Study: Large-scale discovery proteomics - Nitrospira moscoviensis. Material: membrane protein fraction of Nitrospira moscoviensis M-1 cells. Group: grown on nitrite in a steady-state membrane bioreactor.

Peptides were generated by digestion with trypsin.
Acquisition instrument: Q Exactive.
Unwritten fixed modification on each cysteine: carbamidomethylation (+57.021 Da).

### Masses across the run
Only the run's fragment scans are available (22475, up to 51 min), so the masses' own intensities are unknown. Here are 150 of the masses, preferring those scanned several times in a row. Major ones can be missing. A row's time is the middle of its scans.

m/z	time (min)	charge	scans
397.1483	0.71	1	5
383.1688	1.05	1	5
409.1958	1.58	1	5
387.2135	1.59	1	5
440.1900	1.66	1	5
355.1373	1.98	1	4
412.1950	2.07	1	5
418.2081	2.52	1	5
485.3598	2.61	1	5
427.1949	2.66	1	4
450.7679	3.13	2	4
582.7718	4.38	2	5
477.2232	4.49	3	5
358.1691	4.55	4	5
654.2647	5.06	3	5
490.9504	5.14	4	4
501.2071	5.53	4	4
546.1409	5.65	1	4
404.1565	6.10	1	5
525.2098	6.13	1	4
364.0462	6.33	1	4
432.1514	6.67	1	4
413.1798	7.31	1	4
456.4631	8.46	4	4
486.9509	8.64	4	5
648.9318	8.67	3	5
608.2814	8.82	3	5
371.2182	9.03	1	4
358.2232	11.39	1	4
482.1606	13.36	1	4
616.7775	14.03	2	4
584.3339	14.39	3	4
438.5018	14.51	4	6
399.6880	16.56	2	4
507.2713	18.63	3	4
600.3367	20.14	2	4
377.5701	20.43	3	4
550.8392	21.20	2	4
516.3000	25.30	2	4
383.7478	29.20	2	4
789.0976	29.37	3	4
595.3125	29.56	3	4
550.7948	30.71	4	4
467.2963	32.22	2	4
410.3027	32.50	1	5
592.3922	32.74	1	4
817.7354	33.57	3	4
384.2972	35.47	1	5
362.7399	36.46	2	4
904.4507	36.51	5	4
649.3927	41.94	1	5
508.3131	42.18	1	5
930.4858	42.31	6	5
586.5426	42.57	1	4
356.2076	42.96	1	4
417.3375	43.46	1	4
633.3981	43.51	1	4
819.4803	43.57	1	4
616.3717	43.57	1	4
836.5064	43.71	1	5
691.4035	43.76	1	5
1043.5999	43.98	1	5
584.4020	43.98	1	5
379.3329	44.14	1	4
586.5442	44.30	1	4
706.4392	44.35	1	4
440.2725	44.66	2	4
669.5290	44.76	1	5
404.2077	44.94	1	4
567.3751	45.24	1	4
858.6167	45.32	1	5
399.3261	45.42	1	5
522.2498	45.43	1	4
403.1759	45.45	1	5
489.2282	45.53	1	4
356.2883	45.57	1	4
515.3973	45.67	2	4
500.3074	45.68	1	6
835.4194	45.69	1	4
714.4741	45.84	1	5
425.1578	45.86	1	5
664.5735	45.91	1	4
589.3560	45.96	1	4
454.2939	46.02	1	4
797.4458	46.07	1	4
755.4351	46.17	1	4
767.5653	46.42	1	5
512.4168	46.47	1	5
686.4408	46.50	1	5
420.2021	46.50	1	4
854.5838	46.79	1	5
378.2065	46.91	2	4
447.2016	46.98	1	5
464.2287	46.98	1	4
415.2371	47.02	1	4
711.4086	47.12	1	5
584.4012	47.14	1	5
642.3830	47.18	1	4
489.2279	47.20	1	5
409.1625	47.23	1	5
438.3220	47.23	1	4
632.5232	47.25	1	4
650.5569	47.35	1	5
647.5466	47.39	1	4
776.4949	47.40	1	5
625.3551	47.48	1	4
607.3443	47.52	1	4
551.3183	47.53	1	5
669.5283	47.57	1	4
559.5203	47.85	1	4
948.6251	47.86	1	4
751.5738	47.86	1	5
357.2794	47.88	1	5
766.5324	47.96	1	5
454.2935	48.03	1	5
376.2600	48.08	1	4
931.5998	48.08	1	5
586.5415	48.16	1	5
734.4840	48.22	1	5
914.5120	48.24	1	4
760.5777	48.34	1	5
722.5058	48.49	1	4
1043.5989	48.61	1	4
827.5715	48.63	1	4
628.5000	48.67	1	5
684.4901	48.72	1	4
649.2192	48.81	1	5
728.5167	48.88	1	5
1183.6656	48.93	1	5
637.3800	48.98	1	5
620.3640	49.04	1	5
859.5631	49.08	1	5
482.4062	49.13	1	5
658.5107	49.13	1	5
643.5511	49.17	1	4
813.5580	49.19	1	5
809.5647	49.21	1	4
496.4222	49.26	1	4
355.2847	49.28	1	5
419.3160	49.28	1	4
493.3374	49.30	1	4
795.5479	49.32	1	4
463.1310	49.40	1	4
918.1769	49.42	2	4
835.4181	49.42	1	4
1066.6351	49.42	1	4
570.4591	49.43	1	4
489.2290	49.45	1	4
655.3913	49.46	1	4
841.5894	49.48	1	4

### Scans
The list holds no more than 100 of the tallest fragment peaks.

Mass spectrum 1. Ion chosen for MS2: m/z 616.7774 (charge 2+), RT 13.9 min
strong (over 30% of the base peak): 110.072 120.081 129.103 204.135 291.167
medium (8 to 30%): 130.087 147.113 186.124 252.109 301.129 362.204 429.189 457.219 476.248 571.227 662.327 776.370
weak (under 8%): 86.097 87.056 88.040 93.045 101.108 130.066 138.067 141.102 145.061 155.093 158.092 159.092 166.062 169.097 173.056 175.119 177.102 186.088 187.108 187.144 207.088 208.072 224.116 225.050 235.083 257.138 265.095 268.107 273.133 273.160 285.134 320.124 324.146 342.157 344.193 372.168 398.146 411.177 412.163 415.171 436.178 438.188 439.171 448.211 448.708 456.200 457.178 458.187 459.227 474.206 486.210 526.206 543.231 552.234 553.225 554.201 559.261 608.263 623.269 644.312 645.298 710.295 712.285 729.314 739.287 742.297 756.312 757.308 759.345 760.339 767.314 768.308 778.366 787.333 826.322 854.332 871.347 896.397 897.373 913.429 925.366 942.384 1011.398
Possible peptides:
1. DGFHNWNASGK - 99%
Protein: Putative Vitamin B12 transporter BtuB (NITMOv2_1830, A0A0K2GBC1)
Explained peaks:
110.07	imm(H)
120.08	imm(F)
129.10	y1-18
204.14	y2
291.17	y3
147.11	y1
776.37	y7
130.09	y1-17
252.11	int(HN)
186.12	y2-18
571.23	b5
362.20	y4
476.25	y5
662.33	y6
301.13	int(NW)
457.22	y8(2+)
913.43	y8
871.35	b7
187.11	y2-17
757.31	b6
285.13	int(FH)
342.16	int(GFH)
486.21	int(NWNA)
456.20	int(GFHN)
942.38	b8
759.35	y7-17
101.11	imm(K)
552.23	int(HNWN)
554.20	b5-17
448.71	y8-17(2+)
439.17	b4-18
173.06	b2
896.40	y8-17
145.06	a2
415.17	int(NWN)
159.09	imm(W)
257.14	int(FH-28)
925.37	b8-17
729.31	a6
543.23	a5
273.13	int(NW-28)
186.09	int(NA)
608.26	p-17(2+)
438.19	int(HNW)
344.19	y4-18
559.26	y10(2+)
645.30	y6-17
88.04	a1
448.21	y8-18(2+)
224.12	int(HN-28)
372.17	int(WNA)
436.18	b7(2+)
87.06	imm(N)
644.31	y6-18
320.12	b3
158.09	int(NA-28)

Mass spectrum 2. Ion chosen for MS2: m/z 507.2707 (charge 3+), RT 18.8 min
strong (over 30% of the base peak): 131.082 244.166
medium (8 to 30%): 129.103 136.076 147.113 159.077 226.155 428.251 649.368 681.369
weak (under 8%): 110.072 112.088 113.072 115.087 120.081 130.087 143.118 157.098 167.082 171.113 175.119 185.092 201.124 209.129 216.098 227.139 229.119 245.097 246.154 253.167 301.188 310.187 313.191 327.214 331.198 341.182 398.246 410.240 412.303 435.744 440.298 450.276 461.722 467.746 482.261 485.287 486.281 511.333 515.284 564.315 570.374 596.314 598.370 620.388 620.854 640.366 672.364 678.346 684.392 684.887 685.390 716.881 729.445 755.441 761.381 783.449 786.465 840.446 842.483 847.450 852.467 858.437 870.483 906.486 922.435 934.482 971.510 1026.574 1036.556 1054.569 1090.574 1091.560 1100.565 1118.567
Possible peptides:
1. SAGIRIPM(ox)YSPSPK - 99%
Protein: Glutamine synthetase (glnA, A0A0K2G9R8)
Explained peaks:
131.08	a2
244.17	y2
159.08	b2
649.37	y12-64(2+)
129.10	y1-18
226.16	y2-18
428.25	y4
681.37	y12(2+)
136.08	imm(Y)
147.11	y1
327.21	int(GIR)
410.24	y4-18
515.28	y5
216.10	b3
143.12	int(GI-28)
858.44	y8-64
485.29	b5
185.09	int(SP)
331.20	y3
678.35	y6
440.30	int(GIRI)
685.39	y13-64(2+) 13C
157.10	y3-18(2+)
684.89	y13-64(2+)
130.09	y1-17
564.32	y10-64(2+)
598.37	b6
171.11	int(GI)
672.36	y12-18(2+)
245.10	int(PM(ox))
761.38	y7-64
596.31	y10(2+)
922.44	y8
570.37	a6
112.09	imm(R-17)
461.72	y8(2+)
167.08	int(SP-18)
227.14	y2-17
313.19	y3-18
716.88	y13(2+)

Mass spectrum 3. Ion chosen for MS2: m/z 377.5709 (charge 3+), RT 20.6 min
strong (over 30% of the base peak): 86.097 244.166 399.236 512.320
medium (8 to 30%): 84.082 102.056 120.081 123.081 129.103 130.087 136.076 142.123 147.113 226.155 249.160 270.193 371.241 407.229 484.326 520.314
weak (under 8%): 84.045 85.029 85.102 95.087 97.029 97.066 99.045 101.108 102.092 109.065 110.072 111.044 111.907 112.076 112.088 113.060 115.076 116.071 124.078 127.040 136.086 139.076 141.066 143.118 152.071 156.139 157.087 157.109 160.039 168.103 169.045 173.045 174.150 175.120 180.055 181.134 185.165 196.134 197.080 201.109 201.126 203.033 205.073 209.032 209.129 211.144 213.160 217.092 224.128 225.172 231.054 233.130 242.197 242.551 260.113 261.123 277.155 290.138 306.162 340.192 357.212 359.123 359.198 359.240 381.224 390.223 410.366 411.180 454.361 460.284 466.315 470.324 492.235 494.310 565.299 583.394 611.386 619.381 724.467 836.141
Possible peptides:
1. RIEIVLYPK - 99%
Protein: OmpA-like domain-containing protein (NITMOv2_2507, A0A0K2GD97)
Explained peaks:
244.17	y2
86.10	imm(L/I)
399.24	b3
512.32	b4
136.08	imm(Y)
147.11	y1
129.10	y1-18
484.33	a4
226.16	y2-18
84.08	imm(K-17)
371.24	a3
407.23	y3
270.19	b2
520.31	y4
249.16	int(LY-28)
130.09	y1-17
102.06	imm(E)
611.39	b5
583.39	a5
242.20	a2
185.17	int(IV-28)
112.09	imm(R-17)
213.16	int(IV)
101.11	imm(K)
84.05	imm(E-18)
619.38	y5
261.12	int(YP)
494.31	b4-18
233.13	int(YP-28)
277.16	int(LY)
381.22	b3-18
724.47	b6

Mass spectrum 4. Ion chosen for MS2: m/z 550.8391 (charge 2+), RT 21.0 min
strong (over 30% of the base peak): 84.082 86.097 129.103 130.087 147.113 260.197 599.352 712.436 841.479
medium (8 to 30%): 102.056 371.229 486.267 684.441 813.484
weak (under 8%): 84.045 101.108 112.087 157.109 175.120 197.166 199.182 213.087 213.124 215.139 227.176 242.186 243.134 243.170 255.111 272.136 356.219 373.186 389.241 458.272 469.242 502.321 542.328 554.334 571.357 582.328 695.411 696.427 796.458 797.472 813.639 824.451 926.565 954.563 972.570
Possible peptides:
1. KKQVEVEIK - 98%
Protein: Uncharacterized protein (NITMOv2_3568, A0A0K2GG83)
Explained peaks:
86.10	imm(L/I)
147.11	y1
841.48	b7
129.10	y1-18
260.20	y2
130.09	y1-17
84.08	imm(K-17)
712.44	b6
102.06	imm(E)
813.48	a7
684.44	a6
371.23	y3-18
926.57	a8
242.19	y2-18
84.05	imm(E-18)
954.56	b8
243.13	int(EI)
824.45	b7-17
215.14	int(EI-28)
389.24	y3
695.41	b6-17
101.11	a1
243.17	y2-17
972.57	y8
542.33	p-17(2+)

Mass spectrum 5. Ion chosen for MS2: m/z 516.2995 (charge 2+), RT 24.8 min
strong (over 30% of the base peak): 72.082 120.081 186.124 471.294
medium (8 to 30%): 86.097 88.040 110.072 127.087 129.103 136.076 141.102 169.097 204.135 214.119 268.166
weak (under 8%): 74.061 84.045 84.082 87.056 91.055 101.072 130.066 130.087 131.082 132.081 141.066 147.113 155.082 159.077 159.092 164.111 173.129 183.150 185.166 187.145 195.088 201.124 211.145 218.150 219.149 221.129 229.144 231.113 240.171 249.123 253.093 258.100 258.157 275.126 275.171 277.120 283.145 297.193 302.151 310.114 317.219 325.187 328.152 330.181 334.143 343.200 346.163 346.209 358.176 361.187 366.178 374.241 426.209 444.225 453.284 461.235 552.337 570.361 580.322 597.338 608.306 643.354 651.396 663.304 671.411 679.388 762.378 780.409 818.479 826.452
Possible peptides:
1. NVFTVPGIGK - 99%
Protein: Viral histone-like protein (hupB, A0A0K2GIF8)
Explained peaks:
186.12	a2
471.29	y5
72.08	imm(V)
120.08	imm(F)
214.12	b2
86.10	imm(L/I)
204.14	y2
129.10	y1-18
268.17	int(PGI)
127.09	int(PG-28)
155.08	int(PG)
74.06	imm(T)
818.48	y8
570.36	y6
147.11	y1
325.19	int(PGIG)
317.22	y3
231.11	int(FT-18)
84.08	imm(K-17)
87.06	a1
249.12	int(FT)
671.41	y7
130.09	y1-17
374.24	y4
361.19	b3
221.13	int(FT-28)
173.13	int(TV-28)
201.12	int(TV)
444.23	b4-18

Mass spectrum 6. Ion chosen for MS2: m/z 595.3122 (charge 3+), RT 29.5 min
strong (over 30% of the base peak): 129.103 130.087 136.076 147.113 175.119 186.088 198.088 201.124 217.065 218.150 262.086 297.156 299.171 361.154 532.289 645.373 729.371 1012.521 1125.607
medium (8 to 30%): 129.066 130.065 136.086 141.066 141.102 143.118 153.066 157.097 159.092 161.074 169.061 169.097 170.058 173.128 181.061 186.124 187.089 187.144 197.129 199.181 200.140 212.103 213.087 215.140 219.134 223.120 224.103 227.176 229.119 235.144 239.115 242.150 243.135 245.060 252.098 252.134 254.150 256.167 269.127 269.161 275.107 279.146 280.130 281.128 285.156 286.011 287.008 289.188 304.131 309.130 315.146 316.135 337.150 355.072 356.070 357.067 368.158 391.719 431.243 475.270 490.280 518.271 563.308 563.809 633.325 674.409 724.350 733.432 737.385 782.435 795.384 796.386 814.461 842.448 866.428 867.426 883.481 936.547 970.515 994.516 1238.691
Possible peptides:
1. M(ox)NVGQILETHLGWAAK - 99%
Protein: DNA-directed RNA polymerase subunit beta (rpoB, A0A0K2GAJ6)
Explained peaks:
129.10	y1-18
262.09	b2
147.11	y1
130.09	y1-17
532.29	y5
361.15	b3
198.09	b2-64
218.15	y2
201.12	y2-17
645.37	y6
299.17	int(GQI)
1125.61	y10
297.16	b3-64
1012.52	y9
883.48	y8
159.09	imm(W)
245.06	b2-17
782.44	y7
285.16	int(VGQ)
289.19	y3
315.15	int(GWA)
391.72	y7(2+)
563.81	y10(2+) 13C
1238.69	y11
563.31	y10(2+)
475.27	y4
368.16	int(ETH)
200.14	y2-18
994.52	y9-18

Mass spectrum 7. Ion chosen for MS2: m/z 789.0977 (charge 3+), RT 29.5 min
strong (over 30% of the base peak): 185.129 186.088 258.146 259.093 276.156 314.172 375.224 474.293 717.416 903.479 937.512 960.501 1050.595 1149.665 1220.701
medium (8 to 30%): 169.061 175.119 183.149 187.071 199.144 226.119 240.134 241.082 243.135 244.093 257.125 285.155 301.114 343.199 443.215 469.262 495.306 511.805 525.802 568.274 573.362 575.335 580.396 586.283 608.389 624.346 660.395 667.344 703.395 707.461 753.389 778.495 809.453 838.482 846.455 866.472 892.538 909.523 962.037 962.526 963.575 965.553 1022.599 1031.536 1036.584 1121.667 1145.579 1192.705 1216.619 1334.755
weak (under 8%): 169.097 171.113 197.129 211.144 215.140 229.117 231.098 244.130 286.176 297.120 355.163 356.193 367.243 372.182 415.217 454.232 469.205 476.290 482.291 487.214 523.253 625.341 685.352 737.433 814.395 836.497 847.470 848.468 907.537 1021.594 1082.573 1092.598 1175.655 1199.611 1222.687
Possible peptides:
1. ALEEPIRQIVANAGGEGSVVVEK - 99%
Protein: Chaperonin GroEL (groEL, A0A0K2G9S5)
Explained peaks:
960.50	y10
185.13	b2
375.22	y3
937.51	b8
1050.60	b9
717.42	y7
474.29	y4
1149.67	b10
186.09	int(AN)
903.48	y9
1220.70	b11
276.16	y2
314.17	b3
258.15	y2-18
259.09	int(EE)
1031.54	y11
1022.60	a9
1121.67	a10
469.26	b8(2+)
1216.62	y13
525.80	b9(2+)
443.22	b4
846.46	y8
707.46	int(PIRQIV)
241.08	int(EE-18)
1145.58	y12
257.13	int(ANA)
1192.71	a11
703.40	b13(2+)
573.36	y5
343.20	int(GSVV)
495.31	int(PIRQ)
187.07	int(GE)
809.45	b7
962.04	y19(2+)
244.09	int(GGE)
575.34	b10(2+)
243.14	int(LE)
608.39	int(PIRQI)
285.16	int(VAN)
169.06	int(GE-18)
183.15	int(PI-28)
1334.76	b12
660.40	y6
226.12	int(GSV-18)
199.14	int(VV)
301.11	int(GGEG)
244.13	int(GSV)
231.10	int(EE-28)
215.14	int(LE-28)
356.19	int(VANA)
229.12	int(VE)
415.22	y8-17(2+)
171.11	int(VA)
1082.57	y21-17(2+)
367.24	int(PIR)
286.18	a3
211.14	int(PI)

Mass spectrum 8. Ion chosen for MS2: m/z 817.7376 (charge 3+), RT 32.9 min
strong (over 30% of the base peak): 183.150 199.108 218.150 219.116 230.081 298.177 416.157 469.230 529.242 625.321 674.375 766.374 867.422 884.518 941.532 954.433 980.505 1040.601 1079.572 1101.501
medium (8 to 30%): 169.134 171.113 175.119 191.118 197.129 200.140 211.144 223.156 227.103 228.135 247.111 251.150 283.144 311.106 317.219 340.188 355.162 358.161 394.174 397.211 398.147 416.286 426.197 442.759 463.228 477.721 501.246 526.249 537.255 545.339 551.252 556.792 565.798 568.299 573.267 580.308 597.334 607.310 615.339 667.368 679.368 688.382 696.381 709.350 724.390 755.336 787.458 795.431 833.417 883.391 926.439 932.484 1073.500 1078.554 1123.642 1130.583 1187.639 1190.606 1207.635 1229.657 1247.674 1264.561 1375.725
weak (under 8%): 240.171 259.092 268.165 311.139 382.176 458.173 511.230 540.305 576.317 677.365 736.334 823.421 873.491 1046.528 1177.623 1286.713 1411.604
Possible peptides:
1. YDHLPEQAFYM(ox)VGPIEEVVAK - 99%
Protein: ATP synthase subunit beta (atpD, A0A0K2G7Z8)
Explained peaks:
941.53	y9
416.16	b3
529.24	b4
884.52	y8
954.43	b8
1101.50	b9
1040.60	y10
674.38	y6
469.23	int(PIEE)
218.15	y2
355.16	int(PEQ)
568.30	int(PIEEV)
317.22	y3
416.29	y4
883.39	b7
340.19	int(LPE)
501.25	a4
1264.56	b10
442.76	y8(2+)
477.72	b8(2+)
426.20	int(PEQA)
787.46	y7
358.16	int(EEV)
398.15	b3-18
1187.64	y11
573.27	int(PEQAF)
551.25	b9(2+)
200.14	y2-18
397.21	int(GPIE)
667.37	int(PIEEVV)
755.34	b6
463.23	int(DHLP)
1073.50	a9
1123.64	y11-64
926.44	a8
458.17	int(FYM(ox))
1411.60	b11
511.23	b4-18
268.17	int(GPI)
382.18	int(AFY)
736.33	int(PEQAFY)

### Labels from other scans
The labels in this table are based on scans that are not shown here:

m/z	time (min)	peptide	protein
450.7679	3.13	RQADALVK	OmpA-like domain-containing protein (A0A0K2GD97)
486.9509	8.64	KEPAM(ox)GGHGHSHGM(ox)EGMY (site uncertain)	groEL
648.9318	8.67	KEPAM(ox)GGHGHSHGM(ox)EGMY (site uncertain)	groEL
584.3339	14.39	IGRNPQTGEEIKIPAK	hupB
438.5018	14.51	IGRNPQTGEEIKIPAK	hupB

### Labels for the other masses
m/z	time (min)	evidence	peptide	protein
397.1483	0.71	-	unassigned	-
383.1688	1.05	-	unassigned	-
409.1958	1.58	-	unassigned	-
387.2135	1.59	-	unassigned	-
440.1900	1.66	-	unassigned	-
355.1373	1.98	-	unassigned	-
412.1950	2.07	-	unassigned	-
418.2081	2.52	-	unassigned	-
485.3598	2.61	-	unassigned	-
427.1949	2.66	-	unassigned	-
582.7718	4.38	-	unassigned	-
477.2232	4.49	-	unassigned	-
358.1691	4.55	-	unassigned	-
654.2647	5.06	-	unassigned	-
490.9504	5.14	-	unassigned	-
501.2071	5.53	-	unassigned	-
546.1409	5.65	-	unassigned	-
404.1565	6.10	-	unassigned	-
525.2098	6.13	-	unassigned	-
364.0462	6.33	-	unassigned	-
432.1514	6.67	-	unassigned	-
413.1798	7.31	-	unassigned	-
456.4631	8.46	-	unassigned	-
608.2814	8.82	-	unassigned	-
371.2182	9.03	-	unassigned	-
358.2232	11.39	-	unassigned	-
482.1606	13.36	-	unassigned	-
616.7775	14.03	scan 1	DGFHNWNASGK	Putative Vitamin B12 transporter BtuB (A0A0K2GBC1)
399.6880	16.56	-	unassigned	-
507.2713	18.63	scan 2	SAGIRIPM(ox)YSPSPK	glnA
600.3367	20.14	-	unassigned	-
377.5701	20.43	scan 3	RIEIVLYPK	OmpA-like domain-containing protein (A0A0K2GD97)
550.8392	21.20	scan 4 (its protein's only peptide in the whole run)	KKQVEVEIK	Uncharacterized protein (A0A0K2GG83) (rests on one peptide)
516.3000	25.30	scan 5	NVFTVPGIGK	hupB
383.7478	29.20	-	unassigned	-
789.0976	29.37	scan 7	ALEEPIRQIVANAGGEGSVVVEK	groEL
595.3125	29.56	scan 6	M(ox)NVGQILETHLGWAAK	rpoB
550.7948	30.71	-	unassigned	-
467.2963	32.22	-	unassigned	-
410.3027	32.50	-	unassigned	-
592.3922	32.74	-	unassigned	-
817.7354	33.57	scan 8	YDHLPEQAFYM(ox)VGPIEEVVAK	atpD
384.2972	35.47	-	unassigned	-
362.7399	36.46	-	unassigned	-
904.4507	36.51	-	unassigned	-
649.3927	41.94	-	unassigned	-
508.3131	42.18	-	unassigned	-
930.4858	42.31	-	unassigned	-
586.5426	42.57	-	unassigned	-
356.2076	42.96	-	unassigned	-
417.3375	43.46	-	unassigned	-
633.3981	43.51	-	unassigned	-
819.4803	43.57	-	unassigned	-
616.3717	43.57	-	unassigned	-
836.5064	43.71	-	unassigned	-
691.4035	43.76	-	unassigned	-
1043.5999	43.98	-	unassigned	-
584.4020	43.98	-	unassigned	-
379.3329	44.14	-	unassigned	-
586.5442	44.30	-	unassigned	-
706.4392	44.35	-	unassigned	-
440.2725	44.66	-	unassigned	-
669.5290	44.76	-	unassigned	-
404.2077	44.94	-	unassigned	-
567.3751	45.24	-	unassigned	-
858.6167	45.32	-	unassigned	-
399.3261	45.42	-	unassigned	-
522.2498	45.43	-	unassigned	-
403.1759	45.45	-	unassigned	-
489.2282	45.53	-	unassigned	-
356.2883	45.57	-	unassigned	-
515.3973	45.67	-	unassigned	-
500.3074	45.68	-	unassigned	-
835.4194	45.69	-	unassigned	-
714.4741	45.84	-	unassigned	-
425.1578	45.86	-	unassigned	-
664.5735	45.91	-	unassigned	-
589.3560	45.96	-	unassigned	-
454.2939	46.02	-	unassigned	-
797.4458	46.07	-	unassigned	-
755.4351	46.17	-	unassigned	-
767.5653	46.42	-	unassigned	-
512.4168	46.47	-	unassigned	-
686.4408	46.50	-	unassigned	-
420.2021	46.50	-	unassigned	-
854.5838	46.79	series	probably a PEG-type polymer or detergent, one of a series with steps of C2H4O	-
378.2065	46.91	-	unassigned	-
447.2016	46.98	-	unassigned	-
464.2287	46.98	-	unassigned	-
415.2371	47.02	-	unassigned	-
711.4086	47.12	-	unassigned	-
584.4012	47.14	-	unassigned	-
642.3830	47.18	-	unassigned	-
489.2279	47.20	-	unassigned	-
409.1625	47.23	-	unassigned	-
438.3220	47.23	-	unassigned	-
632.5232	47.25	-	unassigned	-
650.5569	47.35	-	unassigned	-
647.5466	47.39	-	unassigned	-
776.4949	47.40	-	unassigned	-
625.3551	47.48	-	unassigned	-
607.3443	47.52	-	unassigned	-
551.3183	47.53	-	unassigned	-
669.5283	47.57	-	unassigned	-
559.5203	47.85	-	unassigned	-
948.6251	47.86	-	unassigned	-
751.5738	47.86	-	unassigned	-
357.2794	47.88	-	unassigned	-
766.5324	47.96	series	probably a PEG-type polymer or detergent, one of a series with steps of C2H4O	-
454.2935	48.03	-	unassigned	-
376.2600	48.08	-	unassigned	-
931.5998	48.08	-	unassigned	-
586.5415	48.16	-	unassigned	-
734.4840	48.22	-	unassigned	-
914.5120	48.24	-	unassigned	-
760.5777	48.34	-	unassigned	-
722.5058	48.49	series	probably a PEG-type polymer or detergent, one of a series with steps of C2H4O	-
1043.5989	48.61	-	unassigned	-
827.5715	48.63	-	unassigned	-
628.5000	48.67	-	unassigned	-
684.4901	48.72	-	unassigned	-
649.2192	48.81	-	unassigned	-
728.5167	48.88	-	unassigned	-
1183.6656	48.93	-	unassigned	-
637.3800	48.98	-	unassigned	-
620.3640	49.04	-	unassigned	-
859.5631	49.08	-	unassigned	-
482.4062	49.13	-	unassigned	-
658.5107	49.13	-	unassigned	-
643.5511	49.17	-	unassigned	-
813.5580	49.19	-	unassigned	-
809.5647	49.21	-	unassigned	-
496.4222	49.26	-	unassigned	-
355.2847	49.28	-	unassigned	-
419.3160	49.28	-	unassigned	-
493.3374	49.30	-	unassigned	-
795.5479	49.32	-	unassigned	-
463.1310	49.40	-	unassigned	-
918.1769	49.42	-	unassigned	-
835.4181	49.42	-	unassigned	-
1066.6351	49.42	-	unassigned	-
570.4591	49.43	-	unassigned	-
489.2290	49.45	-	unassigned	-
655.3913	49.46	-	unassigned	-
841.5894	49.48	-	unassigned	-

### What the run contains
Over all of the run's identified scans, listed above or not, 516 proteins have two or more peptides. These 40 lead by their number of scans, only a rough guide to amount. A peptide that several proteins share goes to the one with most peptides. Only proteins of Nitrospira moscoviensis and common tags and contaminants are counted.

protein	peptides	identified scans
Chaperonin GroEL (groEL, A0A0K2G9S5)	78	311
Putative Nitrite oxidoreductase, alpha subunit (NITMOv2_4538, A0A0K2GJY5)	107	278
OmpA-like domain-containing protein (NITMOv2_2507, A0A0K2GD97)	66	236
Putative Vitamin B12 transporter BtuB (NITMOv2_1830, A0A0K2GBC1)	76	196
Glutamine synthetase (glnA, A0A0K2G9R8)	47	129
Putative Outer membrane protein, OmpA/MotB family (NITMOv2_0198, A0A0K2G6R5)	42	129
Putative Nitrite oxidoreductase, beta subunit (NITMOv2_4533, A0A0K2GJX9)	43	127
ATP synthase subunit beta (atpD, A0A0K2G7Z8)	38	124
Putative Nitrite oxidoreductase, cytochrome c containing membrane subunit (NITMOv2_3640, A0A0K2GHE3)	46	104
Peptidoglycan-associated protein (pal, A0A0K2GHI3)	36	102
Alginate export domain-containing protein (NITMOv2_4425, A0A0K2GIM6)	38	100
DNA-directed RNA polymerase subunit beta' (rpoC, A0A0K2G9J9)	57	77
Plastocyanin-like domain-containing protein (NITMOv2_3660, A0A0K2GHG0)	48	76
Multifunctional fusion protein (rplJL, A0A0K2G9H7)	32	75
Viral histone-like protein (hupB, A0A0K2GIF8)	13	75
Large ribosomal subunit protein uL13 (rplM, A0A0K2GC42)	19	67
Bacterioferritin (bfrB, A0A0K2G8K8)	22	64
ATP synthase subunit alpha (atpA, A0A0K2G725)	28	62
DNA-directed RNA polymerase subunit beta (rpoB, A0A0K2GAJ6)	42	58
Large ribosomal subunit protein bL9 (rplI, A0A0K2G6G8)	17	58
Transporter (NITMOv2_1616, A0A0K2GAS0)	19	52
ATP citrate lyase, alpha subunit (aclA, A0A0K2G940)	34	50
Putative dihem cytochrome c (NITMOv2_3642, A0A0K2GGR8)	22	49
Large ribosomal subunit protein uL5 (rplE, A0A0K2G9J7)	20	49
Isocitrate dehydrogenase [NADP] (idh, A0A0K2G8E9)	33	46
Multidrug efflux system protein (NITMOv2_0025, A0A0K2G6J6)	30	43
Large ribosomal subunit protein uL6 (rplF, A0A0K2G9V7)	22	43
Chaperone protein DnaK (dnaK, A0A0K2GDF1)	26	41
Bacterioferritin (bfrA, A0A0K2G9N6)	20	40
Pyruvate, phosphate dikinase (ppdK, A0A0K2GF53)	28	39
OmpA-like domain-containing protein (NITMOv2_0169, A0A0K2G6X2)	24	37
Trypsin (P00761, Sus scrofa), a common contaminant	6	37
TonB-dependent receptor (NITMOv2_1614, A0A0K2GAR6)	26	36
Probable cytosol aminopeptidase (pepA, A0A0K2G6Y2)	24	34
Glutamate-1-semialdehyde 2,1-aminomutase (hemL, A0A0K2GJ57)	19	34
LysM domain-containing protein (NITMOv2_2298, A0A0K2GCW8)	14	34
1,4-alpha-glucan branching enzyme GlgB (glgB, A0A0K2GH17)	25	33
Large ribosomal subunit protein bL25 (rplY, A0A0K2G7Z5)	11	32
Putative NHL repeat protein (NITMOv2_1342, A0A0K2G9Z7)	23	31
Elongation factor Tu (tufB, A0A0K2G9S8)	17	31

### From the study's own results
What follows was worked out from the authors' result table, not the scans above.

## Membrane protein fraction of Nitrospira moscoviensis grown on nitrite [1-342 of 685]

Nitrospira moscoviensis is a nitrite-oxidizing bacterium that lives by oxidizing nitrite to nitrate and fixes CO2 through the reductive TCA cycle. Cells from a nitrite-fed continuous bioreactor were broken in a French press, membranes were collected by ultracentrifugation and solubilized with detergent, and the proteins were digested for shotgun mass spectrometry. This page covers one of several protease digests used to improve coverage of membrane proteins.

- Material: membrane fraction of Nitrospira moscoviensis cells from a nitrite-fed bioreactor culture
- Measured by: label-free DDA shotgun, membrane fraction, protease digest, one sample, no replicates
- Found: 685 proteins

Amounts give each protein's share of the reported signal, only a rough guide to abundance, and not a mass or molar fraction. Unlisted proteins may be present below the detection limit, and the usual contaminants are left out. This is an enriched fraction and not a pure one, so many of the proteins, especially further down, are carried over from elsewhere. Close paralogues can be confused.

| Rank | Gene | Description | Abundance (%) |
| --- | --- | --- | --- |
| 1 | NITMOv2_2507 | OmpA-like domain-containing protein | 12 |
| 2 | groEL | 60 kDa chaperonin | 12 |
| 3 | NITMOv2_0198 | Putative Outer membrane protein OmpA/MotB family | 7.9 |
| 4 | NITMOv2_1830 | Putative Vitamin B12 transporter BtuB | 6.6 |
| 5 | hupB | DNA-binding protein HU-beta | 5.1 |
| 6 | atpD | ATP synthase subunit beta | 3.6 |
| 7 | glnA | Glutamine synthetase | 2.9 |
| 8 | NITMOv2_4425 | Alginate export domain-containing protein | 2.9 |
| 9 | pal | Peptidoglycan-associated protein | 2.2 |
| 10 | NITMOv2_3640 | Putative Nitrite oxidoreductase cytochrome c containing membrane subunit | 2.2 |
| 11 | bfrB | Bacterioferritin | 1.7 |
| 12 | rplJL | Multifunctional fusion protein | 1.6 |
| 13 | atpA | ATP synthase subunit alpha | 1.5 |
| 14 | NITMOv2_4538 | Putative Nitrite oxidoreductase alpha subunit | 1.4 |
| 15 | rplI | 50S ribosomal protein L9 | 1.4 |
| 16 | NITMOv2_4475 | Uncharacterized protein | 1.1 |
| 17 | rplM | 50S ribosomal protein L13 | 1.1 |
| 18 | NITMOv2_3642 | Putative dihem cytochrome c | 0.97 |
| 19 | NITMOv2_4476 | Uncharacterized protein | 0.88 |
| 20 | NITMOv2_1616 | Transporter | 0.88 |
| 21 | bfrA | Bacterioferritin | 0.86 |
| 22 | NITMOv2_3660 | Plastocyanin-like domain-containing protein | 0.71 |
| 23 | NITMOv2_3641 | Putative monohem cytochrome c | 0.66 |
| 24 | rplE | 50S ribosomal protein L5 | 0.65 |
| 25 | rplF | 50S ribosomal protein L6 | 0.64 |
| 26 | rplY | 50S ribosomal protein L25 | 0.53 |
| 27 | NITMOv2_0731 | Putative Cytochrome c | 0.51 |
| 28 | rpoA | DNA-directed RNA polymerase subunit alpha | 0.48 |
| 29 | aclA | ATP citrate lyase alpha subunit | 0.45 |
| 30 | NITMOv2_3624 | Putative Nitrite oxidoreductase membrane subunit | 0.43 |
| 31 | rplQ | 50S ribosomal protein L17 | 0.41 |
| 32 | NITMOv2_3827 | DUF2934 domain-containing protein | 0.4 |
| 33 | NITMOv2_0954 | Uncharacterized protein | 0.39 |
| 34 | rpoC | DNA-directed RNA polymerase subunit beta' | 0.39 |
| 35 | NITMOv2_0200 | DUF481 domain-containing protein | 0.38 |
| 36 | rplD | 50S ribosomal protein L4 | 0.36 |
| 37 | NITMOv2_1614 | TonB-dependent receptor | 0.33 |
| 38 | NITMOv2_0025 | Multidrug efflux system protein | 0.33 |
| 39 | hemL | Glutamate-1-semialdehyde 2 1-aminomutase | 0.33 |
| 40 | NITMOv2_2298 | LysM domain-containing protein | 0.32 |
| 41 | tufB | Elongation factor Tu | 0.31 |
| 42 | rplW | 50S ribosomal protein L23 | 0.31 |
| 43 | idh | Isocitrate dehydrogenase (NADP(+)) | 0.31 |
| 44 | NITMOv2_0584 | Lipoprotein | 0.3 |
| 45 | atpG | ATP synthase gamma chain | 0.29 |
| 46 | NITMOv2_0169 | OmpA-like domain-containing protein | 0.28 |
| 47 | rpsH | 30S ribosomal protein S8 | 0.28 |
| 48 | NITMOv2_4065 | Urate oxidase N-terminal domain-containing protein | 0.28 |
| 49 | rpsP | 30S ribosomal protein S16 | 0.27 |
| 50 | glgB | 1 4-alpha-glucan branching enzyme GlgB | 0.27 |
| 51 | rpoB | DNA-directed RNA polymerase subunit beta | 0.26 |
| 52 | NITMOv2_1342 | Putative NHL repeat protein | 0.25 |
| 53 | rplA | 50S ribosomal protein L1 | 0.25 |
| 54 | NITMOv2_4575 | Putative general secretion pathway protein D | 0.24 |
| 55 | NITMOv2_0186 | Uncharacterized protein | 0.24 |
| 56 | NITMOv2_1246 | Putative Type IV pili biogenesis protein PilQ | 0.23 |
| 57 | NITMOv2_0279 | DUF4398 domain-containing protein | 0.23 |
| 58 | bcp3 | Peroxiredoxin | 0.23 |
| 59 | rplC | 50S ribosomal protein L3 | 0.23 |
| 60 | atpF | ATP synthase subunit b | 0.23 |
| 61 | NITMOv2_0024 | RND efflux system membrane fusion protein | 0.22 |
| 62 | rplS | 50S ribosomal protein L19 | 0.22 |
| 63 | atpH | ATP synthase subunit delta | 0.21 |
| 64 | rplO | 50S ribosomal protein L15 | 0.21 |
| 65 | NITMOv2_0554 | Putative TonB-dependent receptor | 0.21 |
| 66 | atpE | ATP synthase subunit c | 0.2 |
| 67 | tcmO | Tetracenomycin polyketide synthesis 8-O-methyl transferase TcmO | 0.19 |
| 68 | ttgC | RND efflux system outer membrane factor lipoprotein | 0.19 |
| 69 | pepA | Probable cytosol aminopeptidase | 0.19 |
| 70 | ppdK | Pyruvate phosphate dikinase | 0.19 |
| 71 | rplT | 50S ribosomal protein L20 | 0.18 |
| 72 | NITMOv2_0734 | Putative Quinol-cytochrome c reductase FeS subunit modulated with PRC-barrel (Modular protein) | 0.18 |
| 73 | NITMOv2_3178 | Lipoprotein | 0.18 |
| 74 | dnaK | Chaperone protein DnaK | 0.17 |
| 75 | NITMOv2_3711 | Lipoprotein | 0.15 |
| 76 | NITMOv2_4293 | Putative Outer membrane efflux protein | 0.14 |
| 77 | rplP | 50S ribosomal protein L16 | 0.14 |
| 78 | NITMOv2_3819 | Putative Universal stress protein UspA | 0.14 |
| 79 | rbpA | Putative RNA-binding protein RbpA | 0.14 |
| 80 | rplB | 50S ribosomal protein L2 | 0.14 |
| 81 | rpsB | 30S ribosomal protein S2 | 0.14 |
| 82 | rplV | 50S ribosomal protein L22 | 0.14 |
| 83 | NITMOv2_1011 | Putative Mercuric reductase | 0.13 |
| 84 | aclB | ATP-citrate lyase beta subunit | 0.13 |
| 85 | acnA | Aconitate hydratase | 0.13 |
| 86 | NITMOv2_3175 | Lipoprotein LPP20-like domain-containing protein | 0.12 |
| 87 | atpC | ATP synthase epsilon chain | 0.12 |
| 88 | rplN | 50S ribosomal protein L14 | 0.12 |
| 89 | rpmC | 50S ribosomal protein L29 | 0.12 |
| 90 | NITMOv2_1165 | Lipoprotein | 0.11 |
| 91 | rplK | 50S ribosomal protein L11 | 0.11 |
| 92 | rpsO | 30S ribosomal protein S15 | 0.11 |
| 93 | NITMOv2_1444 | Lipoprotein | 0.11 |
| 94 | NITMOv2_3323 | Putative Signal peptide peptidase SppA | 0.11 |
| 95 | NITMOv2_3447 | Putative TonB-dependent siderophore receptor | 0.1 |
| 96 | NITMOv2_3786 | Putative dCTP deaminase | 0.099 |
| 97 | NITMOv2_2440 | Glycine-zipper-containing OmpA-like membrane domain-containing protein | 0.099 |
| 98 | NITMOv2_2519 | Putative Small-conductance mechanosensitive channel MscS | 0.098 |
| 99 | bcp2 | Peroxiredoxin | 0.095 |
| 100 | cspE | DNA-binding transcriptional repressor | 0.093 |
| 101 | rpmA | 50S ribosomal protein L27 | 0.093 |
| 102 | hisD | Histidinol dehydrogenase | 0.091 |
| 103 | rpmB | 50S ribosomal protein L28 | 0.091 |
| 104 | rpsG | 30S ribosomal protein S7 | 0.089 |
| 105 | NITMOv2_1266 | Uncharacterized protein | 0.088 |
| 106 | rpsE | 30S ribosomal protein S5 | 0.088 |
| 107 | NITMOv2_3644 | Uncharacterized protein | 0.086 |
| 108 | NITMOv2_0740 | Putative nitrite oxidoreductase membrane subunit | 0.086 |
| 109 | NITMOv2_1273 | ABC transporter ATP-binding protein NrtD | 0.084 |
| 110 | rpsD | 30S ribosomal protein S4 | 0.083 |
| 111 | NITMOv2_4549 | Putative VacJ-like lipoprotein | 0.083 |
| 112 | Stoml | Stomatin-like protein 2 | 0.082 |
| 113 | ilvD | Dihydroxy-acid dehydratase | 0.081 |
| 114 | NITMOv2_3643 | Cytochrome ubiquinol oxidase subunit I | 0.081 |
| 115 | htrA | Putative periplasmic serine endoprotease DegP-like | 0.079 |
| 116 | NITMOv2_3693 | Putative Tol-Pal system protein YbgF | 0.079 |
| 117 | mreB | Cell wall structural complex MreBCD actin-like component MreB | 0.079 |
| 118 | NITMOv2_0733 | Putative Monoheme cytochrome c | 0.078 |
| 119 | NITMOv2_4519 | Rieske iron-sulfur protein | 0.077 |
| 120 | NITMOv2_2615 | Putative Heavy metal efflux system membrane fusion protein | 0.076 |
| 121 | NITMOv2_1004 | Uncharacterized protein | 0.075 |
| 122 | NITMOv2_3177 | Penicillin-binding protein activator LpoB | 0.075 |
| 123 | sgaA | Serine-glyoxylate transaminase | 0.072 |
| 124 | NITMOv2_3628 | Uncharacterized protein | 0.071 |
| 125 | NITMOv2_0375 | Protein QmcA | 0.071 |
| 126 | NITMOv2_1527 | Lipoprotein | 0.07 |
| 127 | nrdJ | Vitamin B12-dependent ribonucleotide reductase | 0.07 |
| 128 | secA | Protein translocase subunit SecA | 0.07 |
| 129 | NITMOv2_1147 | Band 7 domain-containing protein | 0.068 |
| 130 | rpsI | 30S ribosomal protein S9 | 0.067 |
| 131 | NITMOv2_3655 | Rhamnogalacturonan lyase domain-containing protein | 0.067 |
| 132 | NITMOv2_4118 | Lipoprotein | 0.066 |
| 133 | NITMOv2_1179 | HEAT repeat domain-containing protein | 0.066 |
| 134 | yvqK | Cob(I)yrinic acid a c-diamide adenosyltransferase | 0.065 |
| 135 | NITMOv2_3791 | Lipoprotein | 0.063 |
| 136 | NITMOv2_1443 | LPS-assembly protein LptD | 0.063 |
| 137 | rpsF | 30S ribosomal protein S6 | 0.063 |
| 138 | rplR | 50S ribosomal protein L18 | 0.061 |
| 139 | rpsC | 30S ribosomal protein S3 | 0.06 |
| 140 | NITMOv2_4495 | HEAT repeat domain-containing protein | 0.06 |
| 141 | NITMOv2_2289 | Lipoprotein | 0.059 |
| 142 | NITMOv2_4532 | CHASE3 domain-containing protein | 0.059 |
| 143 | rplU | 50S ribosomal protein L21 | 0.059 |
| 144 | forC | 2-oxoglutarate:ferredoxin oxidoreductase gamma subunit | 0.059 |
| 145 | argJ | Arginine biosynthesis bifunctional protein ArgJ | 0.059 |
| 146 | rpsA | 30S ribosomal protein S1 | 0.059 |
| 147 | NITMOv2_3176 | Uncharacterized protein | 0.057 |
| 148 | NITMOv2_1176 | Lipoprotein | 0.056 |
| 149 | rpsM | 30S ribosomal protein S13 | 0.055 |
| 150 | NITMOv2_1735 | CBS domain-containing protein | 0.055 |
| 151 | NITMOv2_0566 | Putative TonB-dependent receptor | 0.054 |
| 152 | rpsJ | 30S ribosomal protein S10 | 0.053 |
| 153 | rpsQ | 30S ribosomal protein S17 | 0.053 |
| 154 | NITMOv2_2572 | PepSY domain-containing protein | 0.052 |
| 155 | rpsU | 30S ribosomal protein S21 | 0.052 |
| 156 | ihfA | Integration host factor subunit alpha | 0.05 |
| 157 | NITMOv2_4131 | Hemoglobin-like protein HbN (Modular protein) (Modular protein) | 0.05 |
| 158 | nnr | Bifunctional NAD(P)H-hydrate repair enzyme | 0.049 |
| 159 | NITMOv2_3694 | Putative Tol-Pal system protein YbgF (Modular protein) | 0.049 |
| 160 | metK | S-adenosylmethionine synthase | 0.049 |
| 161 | NITMOv2_1002 | Uncharacterized protein | 0.048 |
| 162 | secY | Protein translocase subunit SecY | 0.048 |
| 163 | NITMOv2_0118 | Putative Tn7-like transposition protein C | 0.048 |
| 164 | NITMOv2_4561 | TIGR00266 family protein | 0.048 |
| 165 | rpsT | 30S ribosomal protein S20 | 0.047 |
| 166 | NITMOv2_4574 | Uncharacterized protein | 0.046 |
| 167 | NITMOv2_3540 | Putative Outer membrane protein assembly factor YaeT | 0.046 |
| 168 | NITMOv2_0869 | Cell shape-determining protein MreC | 0.045 |
| 169 | NITMOv2_2049 | Putative Murein lipoprotein (Modular protein) | 0.045 |
| 170 | NITMOv2_3816 | Tetratricopeptide repeat protein | 0.045 |
| 171 | NITMOv2_0996 | Mannosylglycerate hydrolase MGH1-like glycoside hydrolase domain-containing protein | 0.043 |
| 172 | NITMOv2_0735 | Putative Quinol-cytochrome c reductase cytochrome b subunit | 0.043 |
| 173 | NITMOv2_0306 | Outer membrane protein beta-barrel domain-containing protein | 0.043 |
| 174 | tolB | Protein TolB | 0.041 |
| 175 | NITMOv2_2506 | Uncharacterized protein | 0.041 |
| 176 | fecA | Iron(III) dicitrate transport protein FecA | 0.041 |
| 177 | rpsS | 30S ribosomal protein S19 | 0.041 |
| 178 | rpoD | RNA polymerase sigma factor SigA | 0.04 |
| 179 | NITMOv2_2241 | Putative Carboxymethylenebutenolidase | 0.04 |
| 180 | NITMOv2_1746 | Thiamine-binding protein domain-containing protein | 0.039 |
| 181 | fumC | Fumarate hydratase class II | 0.039 |
| 182 | rbpF | Putative RNA-binding protein RbpF | 0.038 |
| 183 | NITMOv2_3879 | CBM20 domain-containing protein | 0.038 |
| 184 | ilvC | Ketol-acid reductoisomerase (NADP(+)) | 0.037 |
| 185 | rho | Transcription termination factor Rho | 0.036 |
| 186 | ahcY | Adenosylhomocysteinase | 0.036 |
| 187 | NITMOv2_0409 | Lipoprotein | 0.035 |
| 188 | rplX | 50S ribosomal protein L24 | 0.035 |
| 189 | NITMOv2_0741 | Putative dihem cytochrome c | 0.035 |
| 190 | NITMOv2_1271 | Putative nitrate ABC transporter nitrate binding protein NrtA | 0.035 |
| 191 | glgA | Glycogen synthase | 0.034 |
| 192 | NITMOv2_3369 | Putative General secretion pathway protein D | 0.034 |
| 193 | tyrS | Tyrosine--tRNA ligase | 0.034 |
| 194 | NITMOv2_0556 | Putative Outer membrane lipoprotein Slp | 0.033 |
| 195 | NITMOv2_3684 | Peptidase C14 caspase domain-containing protein | 0.033 |
| 196 | forA | Pyruvate:ferredoxin oxidoreductase alpha subunit | 0.033 |
| 197 | NITMOv2_4492 | EfeO-type cupredoxin-like domain-containing protein | 0.033 |
| 198 | guaB | Inosine-5'-monophosphate dehydrogenase | 0.033 |
| 199 | NITMOv2_1768 | Uncharacterized protein | 0.033 |
| 200 | ftsH | ATP-dependent zinc metalloprotease FtsH | 0.032 |
| 201 | trpE | Anthranilate synthase component 1 | 0.031 |
| 202 | NITMOv2_3779 | Uncharacterized protein | 0.03 |
| 203 | NITMOv2_0201 | AsmA domain-containing protein | 0.03 |
| 204 | NITMOv2_4500 | HEAT repeat domain-containing protein | 0.03 |
| 205 | recA | Protein RecA | 0.03 |
| 206 | bioA | Adenosylmethionine-8-amino-7-oxononanoate aminotransferase | 0.03 |
| 207 | pdxA | 4-hydroxythreonine-4-phosphate dehydrogenase | 0.03 |
| 208 | folE | GTP cyclohydrolase 1 | 0.03 |
| 209 | pdaD | Putative pyruvoyl-dependent arginine decarboxylase | 0.029 |
| 210 | NITMOv2_3763 | Periplasmic heavy metal sensor | 0.029 |
| 211 | NITMOv2_3415 | Uncharacterized protein | 0.029 |
| 212 | hflC | Protein HflC | 0.029 |
| 213 | gspG | General secretion pathway protein G | 0.029 |
| 214 | porC | Pyruvate:ferredoxin oxidoreductase gamma subunit | 0.029 |
| 215 | fbaB | Fructose-bisphosphate aldolase class I | 0.029 |
| 216 | rpmH | 50S ribosomal protein L34 | 0.028 |
| 217 | eno | Enolase | 0.028 |
| 218 | yhbC | Ribosome maturation factor RimP | 0.028 |
| 219 | mtnP | S-methyl-5'-thioadenosine phosphorylase | 0.028 |
| 220 | NITMOv2_3539 | Putative Outer membrane chaperone Skp (Modular protein) | 0.028 |
| 221 | czcA | Cation efflux system protein CzcA | 0.028 |
| 222 | bcp | Peroxiredoxin | 0.028 |
| 223 | NITMOv2_2263 | Uncharacterized protein | 0.028 |
| 224 | coaD | Phosphopantetheine adenylyltransferase | 0.028 |
| 225 | NITMOv2_4593 | Putative Peptidase M20 | 0.027 |
| 226 | NITMOv2_3472 | Putative periplasmic serine endoprotease DegP-like | 0.027 |
| 227 | NITMOv2_3174 | Uncharacterized protein | 0.027 |
| 228 | NITMOv2_0725 | Putative Surface antigen D15 | 0.026 |
| 229 | NITMOv2_2039 | Uncharacterized protein | 0.025 |
| 230 | NITMOv2_1336 | Uncharacterized protein | 0.025 |
| 231 | NITMOv2_2080 | Stress-induced protein | 0.025 |
| 232 | rsfS | Ribosomal silencing factor RsfS | 0.025 |
| 233 | NITMOv2_0246 | Outer membrane protein assembly factor BamE domain-containing protein | 0.025 |
| 234 | ilvH | Acetolactate synthase small subunit | 0.024 |
| 235 | NITMOv2_4307 | Uncharacterized protein | 0.024 |
| 236 | NITMOv2_1474 | Lipoprotein | 0.024 |
| 237 | NITMOv2_3414 | Porin | 0.023 |
| 238 | sucC | Succinate--CoA ligase | 0.023 |
| 239 | rpsL | 30S ribosomal protein S12 | 0.023 |
| 240 | yrbD | Putative ABC transporter periplasmic binding component ATP-dependent toluene efflux transporter | 0.023 |
| 241 | aroB | 3-dehydroquinate synthase | 0.023 |
| 242 | rpmI | 50S ribosomal protein L35 | 0.023 |
| 243 | NITMOv2_0736 | Uncharacterized protein | 0.022 |
| 244 | gyrA | DNA gyrase subunit A | 0.022 |
| 245 | nrtB | Nitrate ABC transporter integral membrane subunit (Modular protein) | 0.022 |
| 246 | secE | Protein translocase subunit SecE | 0.022 |
| 247 | groS | 10 kDa chaperonin | 0.022 |
| 248 | NITMOv2_2963 | DUF2934 domain-containing protein | 0.022 |
| 249 | NITMOv2_4581 | Lipoprotein | 0.022 |
| 250 | NITMOv2_4533 | Putative Nitrite oxidoreductase beta subunit | 0.022 |
| 251 | NITMOv2_4457 | Transcriptional regulator LuxR family | 0.022 |
| 252 | serA | D-3-phosphoglycerate dehydrogenase | 0.022 |
| 253 | clpC | Negative regulator of genetic competence ClpC/MecB | 0.022 |
| 254 | NITMOv2_1479 | Beta-lactamase | 0.022 |
| 255 | NITMOv2_4628 | Peptidylprolyl isomerase | 0.022 |
| 256 | NITMOv2_0185 | Putative Gamma-glutamyl-gamma-aminobutyrate hydrolase | 0.021 |
| 257 | prcB | Proteasome subunit beta | 0.021 |
| 258 | purE | N5-carboxyaminoimidazole ribonucleotide mutase | 0.021 |
| 259 | sdhA | Succinate dehydrogenase or fumarate reductase flavoprotein subunit | 0.021 |
| 260 | NITMOv2_3764 | PepSY domain-containing protein | 0.021 |
| 261 | NITMOv2_4640 | LemA family protein | 0.021 |
| 262 | NITMOv2_3818 | Transcriptional regulator MarR family | 0.021 |
| 263 | NITMOv2_2413 | Uncharacterized protein | 0.02 |
| 264 | NITMOv2_1172 | DUF4340 domain-containing protein | 0.02 |
| 265 | NITMOv2_4462 | Transcriptional regulator MerR family | 0.019 |
| 266 | folD | Bifunctional protein FolD | 0.019 |
| 267 | NITMOv2_1149 | Uncharacterized protein | 0.019 |
| 268 | NITMOv2_2411 | Putative Acriflavine resistance protein A | 0.019 |
| 269 | devR | Transcriptional regulatory protein DevR (DosR) | 0.019 |
| 270 | NITMOv2_1775 | CBS domain-containing protein | 0.019 |
| 271 | gapA | Glyceraldehyde-3-phosphate dehydrogenase | 0.019 |
| 272 | NITMOv2_3878 | HTH tetR-type domain-containing protein | 0.018 |
| 273 | tolQ | Protein TolQ | 0.018 |
| 274 | NITMOv2_2089 | Heat shock protein Hsp20 family | 0.018 |
| 275 | fusA | Elongation factor G | 0.018 |
| 276 | NITMOv2_0633 | Putative Cell division protein DivIVA | 0.018 |
| 277 | amtB | Ammonium transporter | 0.018 |
| 278 | forD | 2-oxoglutarate:ferredoxin oxidoreductase delta subunit | 0.017 |
| 279 | NITMOv2_3603 | Putative Oligoendopeptidase F | 0.017 |
| 280 | cobD | Threonine-phosphate decarboxylase | 0.017 |
| 281 | NITMOv2_0360 | Putative Peptidase S49 signal peptide peptidase SppA | 0.017 |
| 282 | NITMOv2_3430 | YtxH domain-containing protein | 0.017 |
| 283 | NITMOv2_0033 | Appr-1-p processing enzyme family protein | 0.017 |
| 284 | NITMOv2_3903 | Protein-glutamate methylesterase | 0.017 |
| 285 | NITMOv2_0569 | histidine kinase | 0.017 |
| 286 | NITMOv2_4080 | Putative 2-deoxycytidine 5-triphosphate deaminase | 0.017 |
| 287 | NITMOv2_0737 | Uncharacterized protein | 0.017 |
| 288 | glnB | Nitrogen regulatory protein PII | 0.016 |
| 289 | secD | Protein translocase subunit SecD | 0.016 |
| 290 | yrbF | Toluene transporter subunit: ATP-binding component of ABC superfamily | 0.016 |
| 291 | NITMOv2_2228 | Putative cyclase | 0.016 |
| 292 | NITMOv2_0738 | Putative Cytochrome c | 0.016 |
| 293 | NITMOv2_2231 | Outer membrane lipoprotein BamD-like domain-containing protein | 0.016 |
| 294 | NITMOv2_0117 | TniQ domain-containing protein | 0.016 |
| 295 | NITMOv2_0316 | Uncharacterized protein | 0.016 |
| 296 | NITMOv2_3545 | HD/PDEase domain-containing protein | 0.016 |
| 297 | argF | Ornithine carbamoyltransferase | 0.016 |
| 298 | erpA | Iron-sulfur cluster insertion protein ErpA 2 | 0.016 |
| 299 | NITMOv2_0739 | Putative Cytochrome c | 0.016 |
| 300 | NITMOv2_0866 | Putative Peptidyl-prolyl cis-trans isomerase D | 0.015 |
| 301 | lepB | Signal peptidase I | 0.015 |
| 302 | gspF | General secretion pathway protein F | 0.015 |
| 303 | rpmD | 50S ribosomal protein L30 | 0.015 |
| 304 | NITMOv2_1306 | GmrSD restriction endonucleases N-terminal domain-containing protein | 0.015 |
| 305 | NITMOv2_1173 | Uncharacterized protein | 0.015 |
| 306 | NITMOv2_4012 | Lipoprotein | 0.015 |
| 307 | NITMOv2_4856 | UPF0753 protein NITMOv2_4856 | 0.015 |
| 308 | NITMOv2_4294 | Putative ABC-type transport system ATPase and permease component | 0.015 |
| 309 | mrcA | Penicillin-binding protein 1A | 0.014 |
| 310 | NITMOv2_1283 | CBS domain-containing protein | 0.014 |
| 311 | galU | UTP--glucose-1-phosphate uridylyltransferase | 0.014 |
| 312 | glyS | Glycine--tRNA ligase beta subunit | 0.014 |
| 313 | NITMOv2_3419 | HTH luxR-type domain-containing protein | 0.014 |
| 314 | rpoZ | DNA-directed RNA polymerase subunit omega | 0.014 |
| 315 | NITMOv2_3876 | Malto-oligosyltrehalose synthase | 0.013 |
| 316 | NITMOv2_4187 | Nuclear transport factor 2 family protein | 0.013 |
| 317 | NITMOv2_0481 | PurE domain-containing protein | 0.013 |
| 318 | hflK | Protein HflK | 0.012 |
| 319 | NITMOv2_2883 | Uncharacterized protein | 0.012 |
| 320 | pabA | Aminodeoxychorismate synthase subunit II | 0.012 |
| 321 | NITMOv2_0275 | Glucose-6-phosphate isomerase | 0.012 |
| 322 | NITMOv2_3951 | ADP/GDP-polyphosphate phosphotransferase | 0.012 |
| 323 | NITMOv2_3173 | PIN domain-containing protein | 0.012 |
| 324 | NITMOv2_0074 | Uncharacterized protein | 0.012 |
| 325 | NITMOv2_4015 | Lipoprotein | 0.012 |
| 326 | NITMOv2_4299 | NAD-dependent aldehyde dehydrogenase | 0.012 |
| 327 | capD | UDP-glucose 4-epimerase | 0.012 |
| 328 | NITMOv2_3471 | TRAM domain-containing protein | 0.012 |
| 329 | lon | Lon protease | 0.012 |
| 330 | ihfB | Integration host factor (IHF) DNA-binding protein beta subunit | 0.011 |
| 331 | NITMOv2_1093 | Peroxiredoxin | 0.011 |
| 332 | NITMOv2_4221 | Uncharacterized protein | 0.011 |
| 333 | moaB | Molybdenum cofactor biosynthesis protein B | 0.011 |
| 334 | clpP | ATP-dependent Clp protease proteolytic subunit | 0.011 |
| 335 | NITMOv2_1239 | Putative Ribosomal protein S30Ae-family protein sigma-54 modulation protein | 0.011 |
| 336 | NITMOv2_3370 | UDP-glucose/GDP-mannose dehydrogenase family protein | 0.011 |
| 337 | gltD | Glutamate synthase | 0.011 |
| 338 | NITMOv2_4037 | Oxygen sensor histidine kinase NreB | 0.011 |
| 339 | NITMOv2_0264 | Uncharacterized protein | 0.011 |
| 340 | NITMOv2_3298 | Uncharacterized protein | 0.011 |
| 341 | prcA | Proteasome subunit alpha | 0.011 |
| 342 | NITMOv2_4496 | HEAT repeat domain-containing protein | 0.011 |

Outer membrane proteins dominate the top, including OmpA-like proteins, the peptidoglycan-associated lipoprotein Pal and TonB-dependent receptors such as a putative vitamin B12 transporter. Nitrite oxidoreductase subunits, cytochromes c and ATP synthase subunits are also prominent. Abundant cytoplasmic proteins such as GroEL, the histone-like protein HU and many ribosomal proteins show that the preparation is a crude membrane fraction and not pure membranes.